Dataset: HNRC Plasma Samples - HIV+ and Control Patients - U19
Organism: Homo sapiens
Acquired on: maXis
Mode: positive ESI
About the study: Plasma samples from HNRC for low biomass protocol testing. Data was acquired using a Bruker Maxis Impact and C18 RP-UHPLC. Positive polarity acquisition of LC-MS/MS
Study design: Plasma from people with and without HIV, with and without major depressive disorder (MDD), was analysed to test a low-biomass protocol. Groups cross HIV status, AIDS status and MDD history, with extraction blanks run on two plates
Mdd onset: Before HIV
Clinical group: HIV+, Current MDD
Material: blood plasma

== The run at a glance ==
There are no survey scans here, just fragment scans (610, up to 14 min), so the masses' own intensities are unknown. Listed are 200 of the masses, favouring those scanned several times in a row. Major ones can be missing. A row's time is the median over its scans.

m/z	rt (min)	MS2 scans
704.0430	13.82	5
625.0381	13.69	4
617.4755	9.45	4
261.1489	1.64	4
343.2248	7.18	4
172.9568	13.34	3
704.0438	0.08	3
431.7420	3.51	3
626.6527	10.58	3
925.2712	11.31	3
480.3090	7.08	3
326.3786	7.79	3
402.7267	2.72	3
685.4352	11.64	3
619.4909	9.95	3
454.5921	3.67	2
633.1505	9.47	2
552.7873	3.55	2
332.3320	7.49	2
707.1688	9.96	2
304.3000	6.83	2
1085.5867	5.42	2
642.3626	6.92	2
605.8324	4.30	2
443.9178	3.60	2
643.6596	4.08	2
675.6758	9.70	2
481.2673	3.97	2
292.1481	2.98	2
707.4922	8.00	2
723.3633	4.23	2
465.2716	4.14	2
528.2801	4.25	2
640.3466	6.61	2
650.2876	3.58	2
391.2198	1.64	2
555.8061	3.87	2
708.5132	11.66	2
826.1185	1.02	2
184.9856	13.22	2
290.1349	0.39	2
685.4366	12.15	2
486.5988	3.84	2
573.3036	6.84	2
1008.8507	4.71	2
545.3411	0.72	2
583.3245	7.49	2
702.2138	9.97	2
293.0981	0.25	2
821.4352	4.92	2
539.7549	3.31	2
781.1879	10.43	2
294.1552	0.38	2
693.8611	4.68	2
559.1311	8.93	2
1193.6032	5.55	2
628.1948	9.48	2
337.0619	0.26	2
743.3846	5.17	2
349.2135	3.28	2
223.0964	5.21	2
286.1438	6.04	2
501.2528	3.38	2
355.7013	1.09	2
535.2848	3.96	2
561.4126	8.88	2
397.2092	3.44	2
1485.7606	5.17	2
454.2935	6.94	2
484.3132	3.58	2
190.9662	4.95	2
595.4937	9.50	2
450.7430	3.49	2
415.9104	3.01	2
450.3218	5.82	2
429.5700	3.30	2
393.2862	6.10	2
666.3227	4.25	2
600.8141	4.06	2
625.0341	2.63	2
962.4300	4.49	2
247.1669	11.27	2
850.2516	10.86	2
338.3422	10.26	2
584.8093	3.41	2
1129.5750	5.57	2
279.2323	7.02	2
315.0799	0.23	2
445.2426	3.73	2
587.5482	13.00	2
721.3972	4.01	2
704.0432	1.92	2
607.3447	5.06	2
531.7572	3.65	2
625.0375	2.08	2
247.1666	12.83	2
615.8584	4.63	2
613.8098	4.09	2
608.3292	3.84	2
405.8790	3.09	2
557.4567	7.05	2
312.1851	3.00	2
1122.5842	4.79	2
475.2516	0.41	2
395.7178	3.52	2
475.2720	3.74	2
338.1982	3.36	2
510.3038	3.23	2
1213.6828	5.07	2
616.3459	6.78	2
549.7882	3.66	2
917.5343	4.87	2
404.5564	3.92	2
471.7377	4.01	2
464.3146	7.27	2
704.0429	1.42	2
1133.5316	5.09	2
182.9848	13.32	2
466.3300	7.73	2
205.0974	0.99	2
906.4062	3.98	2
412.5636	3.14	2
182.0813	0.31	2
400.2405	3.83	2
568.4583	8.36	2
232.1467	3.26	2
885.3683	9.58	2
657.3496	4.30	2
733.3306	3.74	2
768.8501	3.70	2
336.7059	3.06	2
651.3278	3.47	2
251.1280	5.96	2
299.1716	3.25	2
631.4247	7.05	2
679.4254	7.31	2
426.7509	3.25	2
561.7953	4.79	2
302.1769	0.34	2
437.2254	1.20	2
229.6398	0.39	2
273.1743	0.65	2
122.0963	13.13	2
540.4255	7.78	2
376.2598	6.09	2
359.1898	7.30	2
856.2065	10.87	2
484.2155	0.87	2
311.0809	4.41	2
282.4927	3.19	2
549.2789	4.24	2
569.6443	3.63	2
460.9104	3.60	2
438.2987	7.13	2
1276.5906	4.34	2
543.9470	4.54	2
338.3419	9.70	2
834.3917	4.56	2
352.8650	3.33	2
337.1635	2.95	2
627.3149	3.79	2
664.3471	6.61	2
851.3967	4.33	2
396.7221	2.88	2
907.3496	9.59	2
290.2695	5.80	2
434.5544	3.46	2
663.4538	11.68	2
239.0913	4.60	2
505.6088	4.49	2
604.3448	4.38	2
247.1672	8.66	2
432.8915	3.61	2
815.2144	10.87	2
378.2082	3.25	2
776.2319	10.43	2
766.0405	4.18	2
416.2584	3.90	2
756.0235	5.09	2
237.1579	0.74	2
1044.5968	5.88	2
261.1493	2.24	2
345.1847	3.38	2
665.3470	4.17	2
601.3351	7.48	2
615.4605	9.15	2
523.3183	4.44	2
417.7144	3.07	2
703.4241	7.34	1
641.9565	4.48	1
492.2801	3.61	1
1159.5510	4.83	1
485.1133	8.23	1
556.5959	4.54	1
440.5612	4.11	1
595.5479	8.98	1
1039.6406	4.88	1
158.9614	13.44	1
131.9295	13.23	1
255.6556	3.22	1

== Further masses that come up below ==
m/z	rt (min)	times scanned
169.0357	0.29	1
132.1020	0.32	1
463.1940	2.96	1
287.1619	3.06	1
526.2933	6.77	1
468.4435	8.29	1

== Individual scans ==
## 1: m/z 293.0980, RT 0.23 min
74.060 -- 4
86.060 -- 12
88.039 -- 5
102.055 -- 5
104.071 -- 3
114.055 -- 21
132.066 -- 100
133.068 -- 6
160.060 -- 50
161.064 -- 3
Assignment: [M+H]+, C10H16N2O8, O=C(O)CN(CCN(CC(=O)O)CC(=O)O)CC(=O)O, EDTA [level 2].
Peak formulas, by exact mass:
  m/z 74.060 C3H8NO+
  m/z 86.060 C4H8NO+
  m/z 88.039 C3H6NO2+
  m/z 102.055 C4H8NO2+ loss of C6H9NO6
  m/z 104.071 C4H10NO2+ loss of C6H7NO6
  m/z 114.055 C5H8NO2+ loss of C5H9NO6
  m/z 132.066 C5H10NO3+ loss of C5H7NO5
  m/z 160.060 C6H10NO4+ (piece *CCN(CC(=O)O)CC(=O)O)

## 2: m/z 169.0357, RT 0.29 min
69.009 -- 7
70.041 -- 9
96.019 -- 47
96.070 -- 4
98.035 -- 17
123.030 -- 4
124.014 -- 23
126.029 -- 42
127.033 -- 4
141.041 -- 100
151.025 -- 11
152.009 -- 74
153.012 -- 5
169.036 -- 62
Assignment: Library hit: Uric acid; C5H4N4O3; [M+H]+; [nH]1c(=O)[nH]c2c(=O)[nH]c(=O)[nH]c12.
Peak formulas, by exact mass:
  m/z 69.009 C2HN2O+ loss of C3H4N2O2
  m/z 96.019 C3H2N3O+ loss of C2H3NO2
  m/z 98.035 C3H4N3O+ loss of C2HNO2
  m/z 123.030 C4H3N4O+ loss of CH2O2
  m/z 124.014 C4H2N3O2+ loss of CH3NO
  m/z 126.029 C4H4N3O2+ loss of HNCO
  m/z 141.041 C4H5N4O2+ loss of CO
  m/z 151.025 C5H3N4O2+ loss of H2O
  m/z 169.036 C5H5N4O3+ (precursor)

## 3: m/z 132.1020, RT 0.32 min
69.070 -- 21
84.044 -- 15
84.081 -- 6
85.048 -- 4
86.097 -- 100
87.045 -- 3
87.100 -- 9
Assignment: [M+H]+ of C6H13NO2; a weak lead is Leucine, CC(C)CC(N)C(=O)O or something close to it.
Peak formulas, by exact mass:
  m/z 69.070 C5H9+ loss of CH5NO2
  m/z 84.044 C4H6NO+
  m/z 84.081 C5H10N+ loss of CH4O2
  m/z 86.097 C5H12N+ loss of CH2O2

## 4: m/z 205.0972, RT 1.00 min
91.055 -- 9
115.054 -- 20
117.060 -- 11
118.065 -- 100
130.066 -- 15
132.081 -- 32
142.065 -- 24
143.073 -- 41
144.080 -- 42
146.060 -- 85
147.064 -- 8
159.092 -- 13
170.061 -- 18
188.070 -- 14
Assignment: Level 2: Tryptophan | C11H12N2O2 | [M+H]+ | NC(Cc1c[nH]c2ccccc12)C(=O)O.
Peak formulas, by exact mass:
  m/z 91.055 C7H7+ loss of C4H6N2O2
  m/z 115.054 C9H7+ loss of C2H6N2O2
  m/z 118.065 C8H8N+ (piece *c1c[nH]c2ccccc12)
  m/z 130.066 C9H8N+ indolylmethyl (quinolinium)
  m/z 132.081 C9H10N+ (piece *Cc1c[nH]c2ccccc12)
  m/z 142.065 C10H8N+ loss of CH5NO2
  m/z 143.073 C10H9N+•
  m/z 144.080 C10H10N+ loss of CH3NO2
  m/z 146.060 C9H8NO+ loss of C2H5NO
  m/z 159.092 C10H11N2+ tryptophan immonium
  m/z 170.061 C11H8NO+ loss of H2O + NH3
  m/z 188.070 C11H10NO2+ loss of NH3

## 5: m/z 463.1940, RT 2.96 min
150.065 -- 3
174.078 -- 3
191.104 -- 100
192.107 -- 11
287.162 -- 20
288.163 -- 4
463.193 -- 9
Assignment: [M+H]+ of C20H26N6O7; a weak lead is abacavir 5'-glucuronide, Nc1nc(NC2CC2)c2ncn(C3C=CC(COC4OC(C(=O)O)C(O)C(O)C4O)C3)c2n1 or something close to it.
Peak formulas, by exact mass:
  m/z 191.104 C8H11N6+
  m/z 287.162 C14H19N6O+ loss of C6H8O6
  m/z 463.193 C20H27N6O7+ (precursor)

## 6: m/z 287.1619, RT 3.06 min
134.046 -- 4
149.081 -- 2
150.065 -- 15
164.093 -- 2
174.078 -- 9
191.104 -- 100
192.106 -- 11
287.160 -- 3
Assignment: [M+H]+ of abacavir (C14H18N6O); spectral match. Nc1nc(NC2CC2)c2ncn(C3C=CC(CO)C3)c2n1.
Peak formulas, by exact mass:
  m/z 134.046 C5H4N5+ loss of C9H15NO
  m/z 149.081 C7H9N4+ loss of C7H10N2O
  m/z 164.093 C7H10N5+ loss of C7H9NO
  m/z 174.078 C8H8N5+ loss of C6H11NO
  m/z 191.104 C8H11N6+ (piece *n1cnc2c(NC3CC3)nc(N)nc21)
  m/z 287.160 C14H19N6O+ (precursor)

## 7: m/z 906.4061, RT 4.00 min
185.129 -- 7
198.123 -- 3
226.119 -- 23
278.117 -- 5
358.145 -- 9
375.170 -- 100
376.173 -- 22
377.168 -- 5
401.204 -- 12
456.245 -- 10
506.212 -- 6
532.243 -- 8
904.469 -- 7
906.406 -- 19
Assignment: [M+H]+ of C37H63N9O13S2; a weak lead is CSCCC(NC(=O)C(CCC(N)=O)NC(=O)C1CCCN1C(=O)C(CCSC)NC(=O)C(CC(=O)O)NC(=O)C(NC(=O)C(CC(C)C)NC(=O)C(C)N)C(C)O)C(=O)O or something close to it.
Peak formulas, by exact mass:
  m/z 185.129 C9H17N2O2+
  m/z 906.406 C37H64N9O13S2+ (precursor)
Chance of each structure for C37H63N9O13S2 [M+H]+:
  0.40 CSCCC(NC(=O)C(CCC(N)=O)NC(=O)C1CCCN1C(=O)C(CCSC)NC(=O)C(CC(=O)O)NC(=O)C(NC(=O)C(CC(C)C)NC(=O)C(C)N)C(C)O)C(=O)O
  0.03 CSCCC(NC(=O)C(CCC(N)=O)NC(=O)C1CCCN1C(=O)C(CCSC)NC(=O)C(CC(=O)O)NC(=O)C(NC(=O)C(C)NC(=O)C(N)CC(C)C)C(C)O)C(=O)O (in silico)
  0.57 something else

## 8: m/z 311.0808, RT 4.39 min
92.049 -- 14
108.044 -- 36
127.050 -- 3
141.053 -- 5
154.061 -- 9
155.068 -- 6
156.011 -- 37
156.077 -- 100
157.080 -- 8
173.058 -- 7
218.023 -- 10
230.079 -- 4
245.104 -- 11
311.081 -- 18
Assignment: Likely Sulfadimethoxine, COc1cc(NS(=O)(=O)c2ccc(N)cc2)nc(OC)n1 (C12H14N4O4S, [M+H]+). Likely class: Benzene and substituted derivatives.
Peak formulas, by exact mass:
  m/z 92.049 C6H6N+ (piece *c1ccc(N)cc1)
  m/z 108.044 C6H6NO+
  m/z 154.061 C6H8N3O2+ (piece *Nc1cc(OC)nc(OC)n1)
  m/z 156.011 C6H6NO2S+ (piece *S(=O)(=O)c1ccc(N)cc1)
  m/z 156.077 C6H10N3O2+ (piece *Nc1cc(OC)nc(OC)n1)
  m/z 218.023 C6H8N3O4S+ (piece *S(=O)(=O)Nc1cc(OC)nc(OC)n1)
  m/z 245.104 C12H13N4O2+ loss of H2O2S
  m/z 311.081 C12H15N4O4S+ (precursor)
Chance of each structure for C12H14N4O4S [M+H]+:
  0.79 Sulfadimethoxine, COc1cc(NS(=O)(=O)c2ccc(N)cc2)nc(OC)n1
  0.09 sulphamoprine, COc1cc(OC)nc(NS(=O)(=O)c2ccc(N)cc2)n1
  0.05 Sulfadoxine, COc1ncnc(NS(=O)(=O)c2ccc(N)cc2)c1OC
  0.07 something else

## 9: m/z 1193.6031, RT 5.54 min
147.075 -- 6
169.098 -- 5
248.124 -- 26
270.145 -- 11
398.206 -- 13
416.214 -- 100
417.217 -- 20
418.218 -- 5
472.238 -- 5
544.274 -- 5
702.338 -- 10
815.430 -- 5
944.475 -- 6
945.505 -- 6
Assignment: Tentatively the lipid LPI 18:2 (C27H49O12P, [2M+H]+). This ion alone may not settle the call.
Peak formulas, by exact mass:
  m/z 169.098 C6H18O3P+
  m/z 416.214 C31H28O+•

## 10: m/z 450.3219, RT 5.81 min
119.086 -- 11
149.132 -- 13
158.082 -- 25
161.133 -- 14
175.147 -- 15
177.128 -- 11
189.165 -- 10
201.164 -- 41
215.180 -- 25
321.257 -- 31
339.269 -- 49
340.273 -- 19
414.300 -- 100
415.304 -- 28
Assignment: Likely Glycoursodeoxycholic acid, CC(CCC(=O)NCC(=O)O)C1CCC2C3C(O)CC4CC(O)CCC4(C)C3CCC12C (C26H43NO5, [M+H]+). Likely class: Steroids and steroid derivatives.
Peak formulas, by exact mass:
  m/z 119.086 C9H11+
  m/z 149.132 C11H17+
  m/z 158.082 C7H12NO3+ (piece *C(C)CCC(=O)NCC(=O)O)
  m/z 161.133 C12H17+
  m/z 175.147 C13H19+
  m/z 177.128 C12H17O+
  m/z 201.164 C15H21+
  m/z 215.180 C16H23+
  m/z 321.257 C24H33+
  m/z 339.269 C24H35O+
  m/z 414.300 C26H40NO3+ loss of 2 H2O
Chance of each structure for C26H43NO5 [M+H]+:
  0.84 Glycoursodeoxycholic acid, CC(CCC(=O)NCC(=O)O)C1CCC2C3C(O)CC4CC(O)CCC4(C)C3CCC12C
  0.03 glycodeoxycholic acid, CC(CCC(=O)NCC(=O)O)C1CCC2C3CCC4CC(O)CCC4(C)C3CC(O)C12C
  0.13 something else

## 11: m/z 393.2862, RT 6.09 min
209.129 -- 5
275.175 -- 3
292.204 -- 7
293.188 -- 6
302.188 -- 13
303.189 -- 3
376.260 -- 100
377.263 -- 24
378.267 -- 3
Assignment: Tentatively CC(C)(C)C(=O)Nc1cc(NC(=O)C(C)(C)C)cc(NC(=O)C(C)(C)C)c1 (C21H33N3O3, [M+NH4]+).
Peak formulas, by exact mass:
  m/z 209.129 C11H17N2O2+ loss of C10H20N2O
  m/z 302.188 C19H26O3+•
  m/z 376.260 C21H34N3O3+ loss of NH3
Chance of each structure for C21H33N3O3 [M+NH4]+:
  0.67 CC(C)(C)C(=O)Nc1cc(NC(=O)C(C)(C)C)cc(NC(=O)C(C)(C)C)c1
  0.05 N-[3,5-bis(2-methylbutanoylamino)phenyl]-2-methylbutanamide, CCC(C)C(=O)Nc1cc(NC(=O)C(C)CC)cc(NC(=O)C(C)CC)c1
  0.28 something else

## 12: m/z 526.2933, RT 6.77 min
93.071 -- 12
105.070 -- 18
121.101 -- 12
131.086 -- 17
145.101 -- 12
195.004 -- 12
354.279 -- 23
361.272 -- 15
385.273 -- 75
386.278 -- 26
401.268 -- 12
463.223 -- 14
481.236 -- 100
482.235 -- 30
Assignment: Lipid: LPE 22:6 (C27H44NO7P, [M+H]+). Double-bond position and branching are not determined.
Peak formulas, by exact mass:
  m/z 93.071 C7H9+
  m/z 105.070 C8H9+
  m/z 121.101 C9H13+
  m/z 131.086 C10H11+
  m/z 145.101 C11H13+
  m/z 195.004 C5H8O6P+
  m/z 354.279 C24H36NO+ loss of C3H9O6P
  m/z 385.273 C25H37O3+ loss of C2H8NO4P
  m/z 401.268 C25H37O4+ loss of C2H8NO3P
  m/z 463.223 C25H36O6P+
  m/z 481.236 C25H38O7P+ loss of C2H7N

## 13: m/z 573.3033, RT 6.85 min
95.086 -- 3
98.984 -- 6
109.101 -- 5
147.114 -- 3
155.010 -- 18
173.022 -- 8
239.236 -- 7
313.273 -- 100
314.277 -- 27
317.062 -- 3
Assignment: Likely the lipid LPI 16:0 (C25H49O12P, [M+H]+).
Peak formulas, by exact mass:
  m/z 98.984 H4O4P+
  m/z 109.101 C8H13+
  m/z 155.010 C3H8O5P+
  m/z 173.022 C3H10O6P+
  m/z 239.236 C16H31O+
  m/z 313.273 C19H37O3+

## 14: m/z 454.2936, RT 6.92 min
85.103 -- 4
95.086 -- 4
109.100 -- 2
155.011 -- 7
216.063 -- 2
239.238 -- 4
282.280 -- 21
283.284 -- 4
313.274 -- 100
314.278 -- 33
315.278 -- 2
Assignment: [M+H]+ of LPE 16:0, C21H44NO7P (rule-based lipid annotation).
Peak formulas, by exact mass:
  m/z 95.086 C7H11+
  m/z 155.011 C3H8O5P+
  m/z 239.238 C16H31O+
  m/z 282.280 C18H36NO+ loss of C3H9O6P
  m/z 313.274 C19H37O3+ loss of C2H8NO4P

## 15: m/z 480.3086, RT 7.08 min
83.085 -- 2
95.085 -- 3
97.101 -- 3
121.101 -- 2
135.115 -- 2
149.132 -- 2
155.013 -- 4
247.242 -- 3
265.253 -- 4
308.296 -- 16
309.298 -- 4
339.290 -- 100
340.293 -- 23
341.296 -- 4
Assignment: Level 3: LPE 18:1 | C23H46NO7P | [M+H]+.
Peak formulas, by exact mass:
  m/z 308.296 C20H38NO+ loss of C3H9O6P
  m/z 339.290 C21H39O3+ loss of C2H8NO4P

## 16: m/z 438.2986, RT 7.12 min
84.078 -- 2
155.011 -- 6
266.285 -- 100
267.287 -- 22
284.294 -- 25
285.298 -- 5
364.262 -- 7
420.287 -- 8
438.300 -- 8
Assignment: Tentative: LPE O-16:1 (C21H44NO6P, [M+H]+).
Peak formulas, by exact mass:
  m/z 155.011 C3H8O5P+
  m/z 266.285 C18H36N+ loss of C3H9O6P
  m/z 284.294 C18H38NO+ loss of C3H7O5P
  m/z 364.262 C18H39NO4P+ loss of C3H6O2
  m/z 420.287 C21H43NO5P+ loss of H2O
  m/z 438.300 C21H45NO6P+ (precursor)

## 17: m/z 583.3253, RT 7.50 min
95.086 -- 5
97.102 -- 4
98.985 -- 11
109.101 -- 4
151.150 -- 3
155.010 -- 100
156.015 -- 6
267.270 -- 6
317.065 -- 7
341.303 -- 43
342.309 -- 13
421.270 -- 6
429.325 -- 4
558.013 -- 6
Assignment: Tentatively the lipid LPI 18:0 (C27H53O12P, [M+H-H2O]+). This scan alone may not settle the call.
Peak formulas, by exact mass:
  m/z 95.086 C7H11+
  m/z 98.985 H4O4P+
  m/z 155.010 C3H8O5P+
  m/z 421.270 C21H42O6P+ loss of C6H10O5

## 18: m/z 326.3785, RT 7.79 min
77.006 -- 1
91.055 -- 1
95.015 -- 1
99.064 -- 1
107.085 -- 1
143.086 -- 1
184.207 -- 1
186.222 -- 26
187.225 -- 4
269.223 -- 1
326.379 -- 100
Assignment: [M]+ of C22H48N: Didecyl-dimethylammonium, CCCCCCCCCC[N+](C)(C)CCCCCCCCCC, or an isomer much like it. Likely class: Organonitrogen compounds.
Peak formulas, by exact mass:
  m/z 186.222 C12H28N+ loss of C10H20
  m/z 326.379 C22H48N+ (precursor)

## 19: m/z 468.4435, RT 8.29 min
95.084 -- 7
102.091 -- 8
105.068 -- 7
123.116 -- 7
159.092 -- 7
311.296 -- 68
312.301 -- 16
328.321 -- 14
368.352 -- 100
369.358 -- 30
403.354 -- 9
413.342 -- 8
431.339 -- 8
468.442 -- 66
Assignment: [M+H]+ of C29H57NO3; a weak lead is CCCCCCCCCCCCCCCCCC(=O)OCCN1C(C)(C)CC(O)CC1(C)C or something close to it.

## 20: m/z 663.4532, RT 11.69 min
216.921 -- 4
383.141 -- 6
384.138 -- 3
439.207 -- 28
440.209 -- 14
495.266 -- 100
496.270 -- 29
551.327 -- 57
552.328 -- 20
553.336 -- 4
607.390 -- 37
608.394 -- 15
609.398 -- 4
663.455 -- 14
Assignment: Level 2: Tris(2,4-di-tert-butylphenyl)phosphate | C42H63O4P | [M+H]+ | CC(C)(C)c1ccc(OP(=O)(Oc2ccc(C(C)(C)C)cc2C(C)(C)C)Oc2ccc(C(C)(C)C)cc2C(C)(C)C)c(C(C)(C)C)c1.
Peak formulas, by exact mass:
  m/z 383.141 C22H24O4P+
  m/z 495.266 C30H40O4P+ loss of C12H24
  m/z 551.327 C34H48O4P+ loss of C8H16
  m/z 607.390 C38H56O4P+ loss of C4H8
  m/z 663.455 C42H64O4P+ (precursor)

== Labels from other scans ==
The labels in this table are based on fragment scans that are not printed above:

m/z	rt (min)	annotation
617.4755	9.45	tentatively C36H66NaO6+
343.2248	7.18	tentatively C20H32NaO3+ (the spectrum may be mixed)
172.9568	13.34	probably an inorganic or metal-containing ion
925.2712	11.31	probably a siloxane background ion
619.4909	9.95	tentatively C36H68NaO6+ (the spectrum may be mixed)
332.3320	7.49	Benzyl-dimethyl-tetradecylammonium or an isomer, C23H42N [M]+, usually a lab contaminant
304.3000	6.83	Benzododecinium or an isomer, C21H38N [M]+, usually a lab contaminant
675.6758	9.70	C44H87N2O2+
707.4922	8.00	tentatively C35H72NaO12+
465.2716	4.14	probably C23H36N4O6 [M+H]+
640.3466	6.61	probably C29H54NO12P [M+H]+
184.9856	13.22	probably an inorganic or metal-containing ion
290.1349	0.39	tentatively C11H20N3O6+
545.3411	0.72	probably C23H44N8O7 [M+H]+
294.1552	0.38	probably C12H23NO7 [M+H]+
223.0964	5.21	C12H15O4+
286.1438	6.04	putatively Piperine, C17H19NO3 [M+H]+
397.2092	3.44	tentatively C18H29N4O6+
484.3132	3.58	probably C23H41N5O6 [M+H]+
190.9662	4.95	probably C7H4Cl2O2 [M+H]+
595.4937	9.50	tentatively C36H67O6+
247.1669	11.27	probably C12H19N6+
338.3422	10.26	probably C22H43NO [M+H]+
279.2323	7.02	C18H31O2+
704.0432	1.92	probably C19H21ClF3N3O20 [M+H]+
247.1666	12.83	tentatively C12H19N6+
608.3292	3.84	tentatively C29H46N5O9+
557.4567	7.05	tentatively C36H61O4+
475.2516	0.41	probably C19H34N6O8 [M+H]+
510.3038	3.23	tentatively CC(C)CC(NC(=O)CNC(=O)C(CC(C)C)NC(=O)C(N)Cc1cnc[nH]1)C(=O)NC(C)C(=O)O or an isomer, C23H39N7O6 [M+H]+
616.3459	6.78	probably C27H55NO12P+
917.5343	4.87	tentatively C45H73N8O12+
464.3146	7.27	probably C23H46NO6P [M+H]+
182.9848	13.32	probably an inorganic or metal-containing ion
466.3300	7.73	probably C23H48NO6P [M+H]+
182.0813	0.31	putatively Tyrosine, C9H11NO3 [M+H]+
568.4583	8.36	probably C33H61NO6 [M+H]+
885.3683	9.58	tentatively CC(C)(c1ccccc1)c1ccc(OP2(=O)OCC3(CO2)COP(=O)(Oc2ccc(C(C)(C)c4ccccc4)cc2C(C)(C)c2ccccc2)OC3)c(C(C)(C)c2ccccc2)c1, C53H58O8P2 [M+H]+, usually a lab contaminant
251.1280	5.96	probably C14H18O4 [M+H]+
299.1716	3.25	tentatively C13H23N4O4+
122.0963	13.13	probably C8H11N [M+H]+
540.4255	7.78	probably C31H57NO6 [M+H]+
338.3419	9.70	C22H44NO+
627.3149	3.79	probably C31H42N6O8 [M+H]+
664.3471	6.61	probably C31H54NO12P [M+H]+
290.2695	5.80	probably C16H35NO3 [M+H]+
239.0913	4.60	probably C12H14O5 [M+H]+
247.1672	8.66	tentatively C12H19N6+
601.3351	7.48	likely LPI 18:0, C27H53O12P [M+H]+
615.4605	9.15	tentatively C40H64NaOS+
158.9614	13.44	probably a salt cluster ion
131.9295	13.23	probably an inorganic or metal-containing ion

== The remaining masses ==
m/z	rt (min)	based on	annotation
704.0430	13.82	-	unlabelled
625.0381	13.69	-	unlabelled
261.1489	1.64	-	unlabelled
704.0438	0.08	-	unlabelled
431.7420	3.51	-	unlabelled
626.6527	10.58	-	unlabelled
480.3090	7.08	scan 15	LPE 18:1, C23H46NO7P [M+H]+
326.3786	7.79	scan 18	Didecyl-dimethylammonium or an isomer, C22H48N [M]+, usually a lab contaminant
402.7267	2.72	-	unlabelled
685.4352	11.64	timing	probably [M+Na]+ of the molecule that gives 663.4538 (putatively Tris(2,4-di-tert-butylphenyl)phosphate), usually a lab contaminant
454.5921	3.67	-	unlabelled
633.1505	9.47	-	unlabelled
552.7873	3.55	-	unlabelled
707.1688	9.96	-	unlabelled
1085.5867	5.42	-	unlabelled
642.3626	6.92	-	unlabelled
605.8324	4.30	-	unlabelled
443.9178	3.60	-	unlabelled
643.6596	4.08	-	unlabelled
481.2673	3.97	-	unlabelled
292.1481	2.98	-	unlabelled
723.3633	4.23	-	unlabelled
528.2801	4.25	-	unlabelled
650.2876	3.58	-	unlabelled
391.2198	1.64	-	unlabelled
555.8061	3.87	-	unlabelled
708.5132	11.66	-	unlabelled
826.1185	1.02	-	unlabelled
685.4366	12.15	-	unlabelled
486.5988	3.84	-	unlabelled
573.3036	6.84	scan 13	likely LPI 16:0, C25H49O12P [M+H]+
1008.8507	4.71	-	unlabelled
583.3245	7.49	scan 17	tentatively LPI 18:0, C27H53O12P [M+H-H2O]+
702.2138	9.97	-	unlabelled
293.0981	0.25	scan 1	putatively EDTA, C10H16N2O8 [M+H]+, usually a lab contaminant
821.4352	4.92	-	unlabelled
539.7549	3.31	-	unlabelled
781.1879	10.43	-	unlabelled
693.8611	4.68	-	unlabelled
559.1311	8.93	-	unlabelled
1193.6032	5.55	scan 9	tentatively LPI 18:2, C27H49O12P [2M+H]+
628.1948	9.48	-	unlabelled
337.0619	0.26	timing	probably [M+2Na-H]+ of the molecule that gives 293.0981 (putatively EDTA), usually a lab contaminant
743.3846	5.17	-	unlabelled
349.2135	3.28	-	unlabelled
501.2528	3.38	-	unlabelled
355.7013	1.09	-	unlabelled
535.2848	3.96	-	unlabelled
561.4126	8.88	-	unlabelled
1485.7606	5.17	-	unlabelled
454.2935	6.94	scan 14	LPE 16:0, C21H44NO7P [M+H]+
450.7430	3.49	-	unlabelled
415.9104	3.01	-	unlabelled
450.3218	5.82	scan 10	likely Glycoursodeoxycholic acid, C26H43NO5 [M+H]+
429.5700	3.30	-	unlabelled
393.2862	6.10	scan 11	tentatively CC(C)(C)C(=O)Nc1cc(NC(=O)C(C)(C)C)cc(NC(=O)C(C)(C)C)c1, C21H33N3O3 [M+NH4]+, usually a lab contaminant
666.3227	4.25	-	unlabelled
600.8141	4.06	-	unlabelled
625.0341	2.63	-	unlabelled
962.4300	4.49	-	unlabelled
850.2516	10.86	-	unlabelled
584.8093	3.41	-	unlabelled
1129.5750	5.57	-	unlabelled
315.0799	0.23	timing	probably [M+Na]+ of the molecule that gives 293.0981 (putatively EDTA), usually a lab contaminant
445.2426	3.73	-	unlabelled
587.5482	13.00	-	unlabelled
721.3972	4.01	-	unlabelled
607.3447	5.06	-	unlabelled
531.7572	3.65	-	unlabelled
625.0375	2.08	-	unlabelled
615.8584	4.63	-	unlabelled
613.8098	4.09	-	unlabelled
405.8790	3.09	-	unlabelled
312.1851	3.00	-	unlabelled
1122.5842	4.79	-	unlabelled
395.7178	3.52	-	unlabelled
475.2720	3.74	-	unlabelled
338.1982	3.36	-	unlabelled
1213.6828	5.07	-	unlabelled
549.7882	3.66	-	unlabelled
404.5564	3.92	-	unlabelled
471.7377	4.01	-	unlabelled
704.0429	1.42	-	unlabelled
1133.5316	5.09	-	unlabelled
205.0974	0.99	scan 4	putatively Tryptophan, C11H12N2O2 [M+H]+
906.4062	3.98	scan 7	tentatively CSCCC(NC(=O)C(CCC(N)=O)NC(=O)C1CCCN1C(=O)C(CCSC)NC(=O)C(CC(=O)O)NC(=O)C(NC(=O)C(CC(C)C)NC(=O)C(C)N)C(C)O)C(=O)O or an isomer, C37H63N9O13S2 [M+H]+
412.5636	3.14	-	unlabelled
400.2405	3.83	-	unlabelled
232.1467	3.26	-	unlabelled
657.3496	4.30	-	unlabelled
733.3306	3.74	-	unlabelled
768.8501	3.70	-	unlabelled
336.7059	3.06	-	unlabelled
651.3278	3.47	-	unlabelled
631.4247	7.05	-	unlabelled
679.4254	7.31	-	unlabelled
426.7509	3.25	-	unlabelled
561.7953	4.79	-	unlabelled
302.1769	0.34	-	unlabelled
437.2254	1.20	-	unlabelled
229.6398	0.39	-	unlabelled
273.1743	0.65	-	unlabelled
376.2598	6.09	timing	probably [M+H]+ of the molecule that gives 393.2862 (C21H33N3O3), usually a lab contaminant
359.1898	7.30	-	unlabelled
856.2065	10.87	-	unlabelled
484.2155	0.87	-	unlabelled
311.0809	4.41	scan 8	likely Sulfadimethoxine, C12H14N4O4S [M+H]+, often an added standard
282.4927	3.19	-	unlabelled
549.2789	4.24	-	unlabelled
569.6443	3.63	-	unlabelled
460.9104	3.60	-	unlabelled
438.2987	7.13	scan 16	tentatively LPE O-16:1 or an isomer, C21H44NO6P [M+H]+
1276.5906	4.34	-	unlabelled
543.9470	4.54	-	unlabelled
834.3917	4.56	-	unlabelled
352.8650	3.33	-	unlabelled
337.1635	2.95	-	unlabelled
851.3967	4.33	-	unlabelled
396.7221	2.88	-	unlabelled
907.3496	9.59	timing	probably [M+Na]+ of the molecule that gives 885.3683 (C53H58O8P2), usually a lab contaminant
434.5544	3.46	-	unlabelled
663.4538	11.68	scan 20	putatively Tris(2,4-di-tert-butylphenyl)phosphate, C42H63O4P [M+H]+, usually a lab contaminant
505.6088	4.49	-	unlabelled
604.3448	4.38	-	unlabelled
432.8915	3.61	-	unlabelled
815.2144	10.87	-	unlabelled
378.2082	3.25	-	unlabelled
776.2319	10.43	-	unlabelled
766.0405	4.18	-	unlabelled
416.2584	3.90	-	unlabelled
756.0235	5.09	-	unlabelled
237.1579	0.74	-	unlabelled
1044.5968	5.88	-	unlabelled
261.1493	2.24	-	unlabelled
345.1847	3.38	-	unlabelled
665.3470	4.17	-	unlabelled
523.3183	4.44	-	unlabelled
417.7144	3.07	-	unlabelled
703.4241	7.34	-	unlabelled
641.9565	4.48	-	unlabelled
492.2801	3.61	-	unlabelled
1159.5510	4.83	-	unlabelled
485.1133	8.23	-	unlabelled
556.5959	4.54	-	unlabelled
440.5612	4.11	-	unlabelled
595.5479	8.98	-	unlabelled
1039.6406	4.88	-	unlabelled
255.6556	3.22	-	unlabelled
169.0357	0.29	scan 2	putatively Uric acid, C5H4N4O3 [M+H]+
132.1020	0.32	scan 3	tentatively Leucine or an isomer, C6H13NO2 [M+H]+
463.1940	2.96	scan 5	tentatively abacavir 5'-glucuronide or an isomer, C20H26N6O7 [M+H]+
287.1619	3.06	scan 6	putatively abacavir, C14H18N6O [M+H]+
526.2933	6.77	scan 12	LPE 22:6, C27H44NO7P [M+H]+
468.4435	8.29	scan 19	tentatively CCCCCCCCCCCCCCCCCC(=O)OCCN1C(C)(C)CC(O)CC1(C)C or an isomer, C29H57NO3 [M+H]+, usually a lab contaminant

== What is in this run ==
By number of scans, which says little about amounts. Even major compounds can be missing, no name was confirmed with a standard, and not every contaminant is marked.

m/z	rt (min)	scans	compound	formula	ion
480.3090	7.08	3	LPE 18:1	C23H46NO7P	[M+H]+
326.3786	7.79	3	Didecyl-dimethylammonium or an isomer, usually a lab contaminant	C22H48N	[M]+
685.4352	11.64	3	putatively Tris(2,4-di-tert-butylphenyl)phosphate, usually a lab contaminant	C42H63O4P	probably [M+Na]+
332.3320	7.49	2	Benzyl-dimethyl-tetradecylammonium or an isomer, usually a lab contaminant	C23H42N	[M]+
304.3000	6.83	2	Benzododecinium or an isomer, usually a lab contaminant	C21H38N	[M]+
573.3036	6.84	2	likely LPI 16:0	C25H49O12P	[M+H]+
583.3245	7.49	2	tentatively LPI 18:0	C27H53O12P	[M+H-H2O]+
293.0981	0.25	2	putatively EDTA, usually a lab contaminant	C10H16N2O8	[M+H]+
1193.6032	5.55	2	tentatively LPI 18:2	C27H49O12P	[2M+H]+
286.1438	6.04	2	putatively Piperine	C17H19NO3	[M+H]+
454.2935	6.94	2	LPE 16:0	C21H44NO7P	[M+H]+
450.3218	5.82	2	likely Glycoursodeoxycholic acid	C26H43NO5	[M+H]+
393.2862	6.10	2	tentatively CC(C)(C)C(=O)Nc1cc(NC(=O)C(C)(C)C)cc(NC(=O)C(C)(C)C)c1, usually a lab contaminant	C21H33N3O3	[M+NH4]+
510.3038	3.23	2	tentatively CC(C)CC(NC(=O)CNC(=O)C(CC(C)C)NC(=O)C(N)Cc1cnc[nH]1)C(=O)NC(C)C(=O)O or an isomer	C23H39N7O6	[M+H]+
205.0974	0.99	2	putatively Tryptophan	C11H12N2O2	[M+H]+
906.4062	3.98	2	tentatively CSCCC(NC(=O)C(CCC(N)=O)NC(=O)C1CCCN1C(=O)C(CCSC)NC(=O)C(CC(=O)O)NC(=O)C(NC(=O)C(CC(C)C)NC(=O)C(C)N)C(C)O)C(=O)O or an isomer	C37H63N9O13S2	[M+H]+
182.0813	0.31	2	putatively Tyrosine	C9H11NO3	[M+H]+
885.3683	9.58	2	tentatively CC(C)(c1ccccc1)c1ccc(OP2(=O)OCC3(CO2)COP(=O)(Oc2ccc(C(C)(C)c4ccccc4)cc2C(C)(C)c2ccccc2)OC3)c(C(C)(C)c2ccccc2)c1, usually a lab contaminant	C53H58O8P2	[M+H]+
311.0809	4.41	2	likely Sulfadimethoxine, often an added standard	C12H14N4O4S	[M+H]+
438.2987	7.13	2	tentatively LPE O-16:1 or an isomer	C21H44NO6P	[M+H]+
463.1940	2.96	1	tentatively abacavir 5'-glucuronide or an isomer	C20H26N6O7	[M+H]+
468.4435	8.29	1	tentatively CCCCCCCCCCCCCCCCCC(=O)OCCN1C(C)(C)CC(O)CC1(C)C or an isomer, usually a lab contaminant	C29H57NO3	[M+H]+
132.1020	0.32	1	tentatively Leucine or an isomer	C6H13NO2	[M+H]+
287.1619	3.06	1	putatively abacavir	C14H18N6O	[M+H]+
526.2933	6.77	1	LPE 22:6	C27H44NO7P	[M+H]+
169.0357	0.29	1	putatively Uric acid	C5H4N4O3	[M+H]+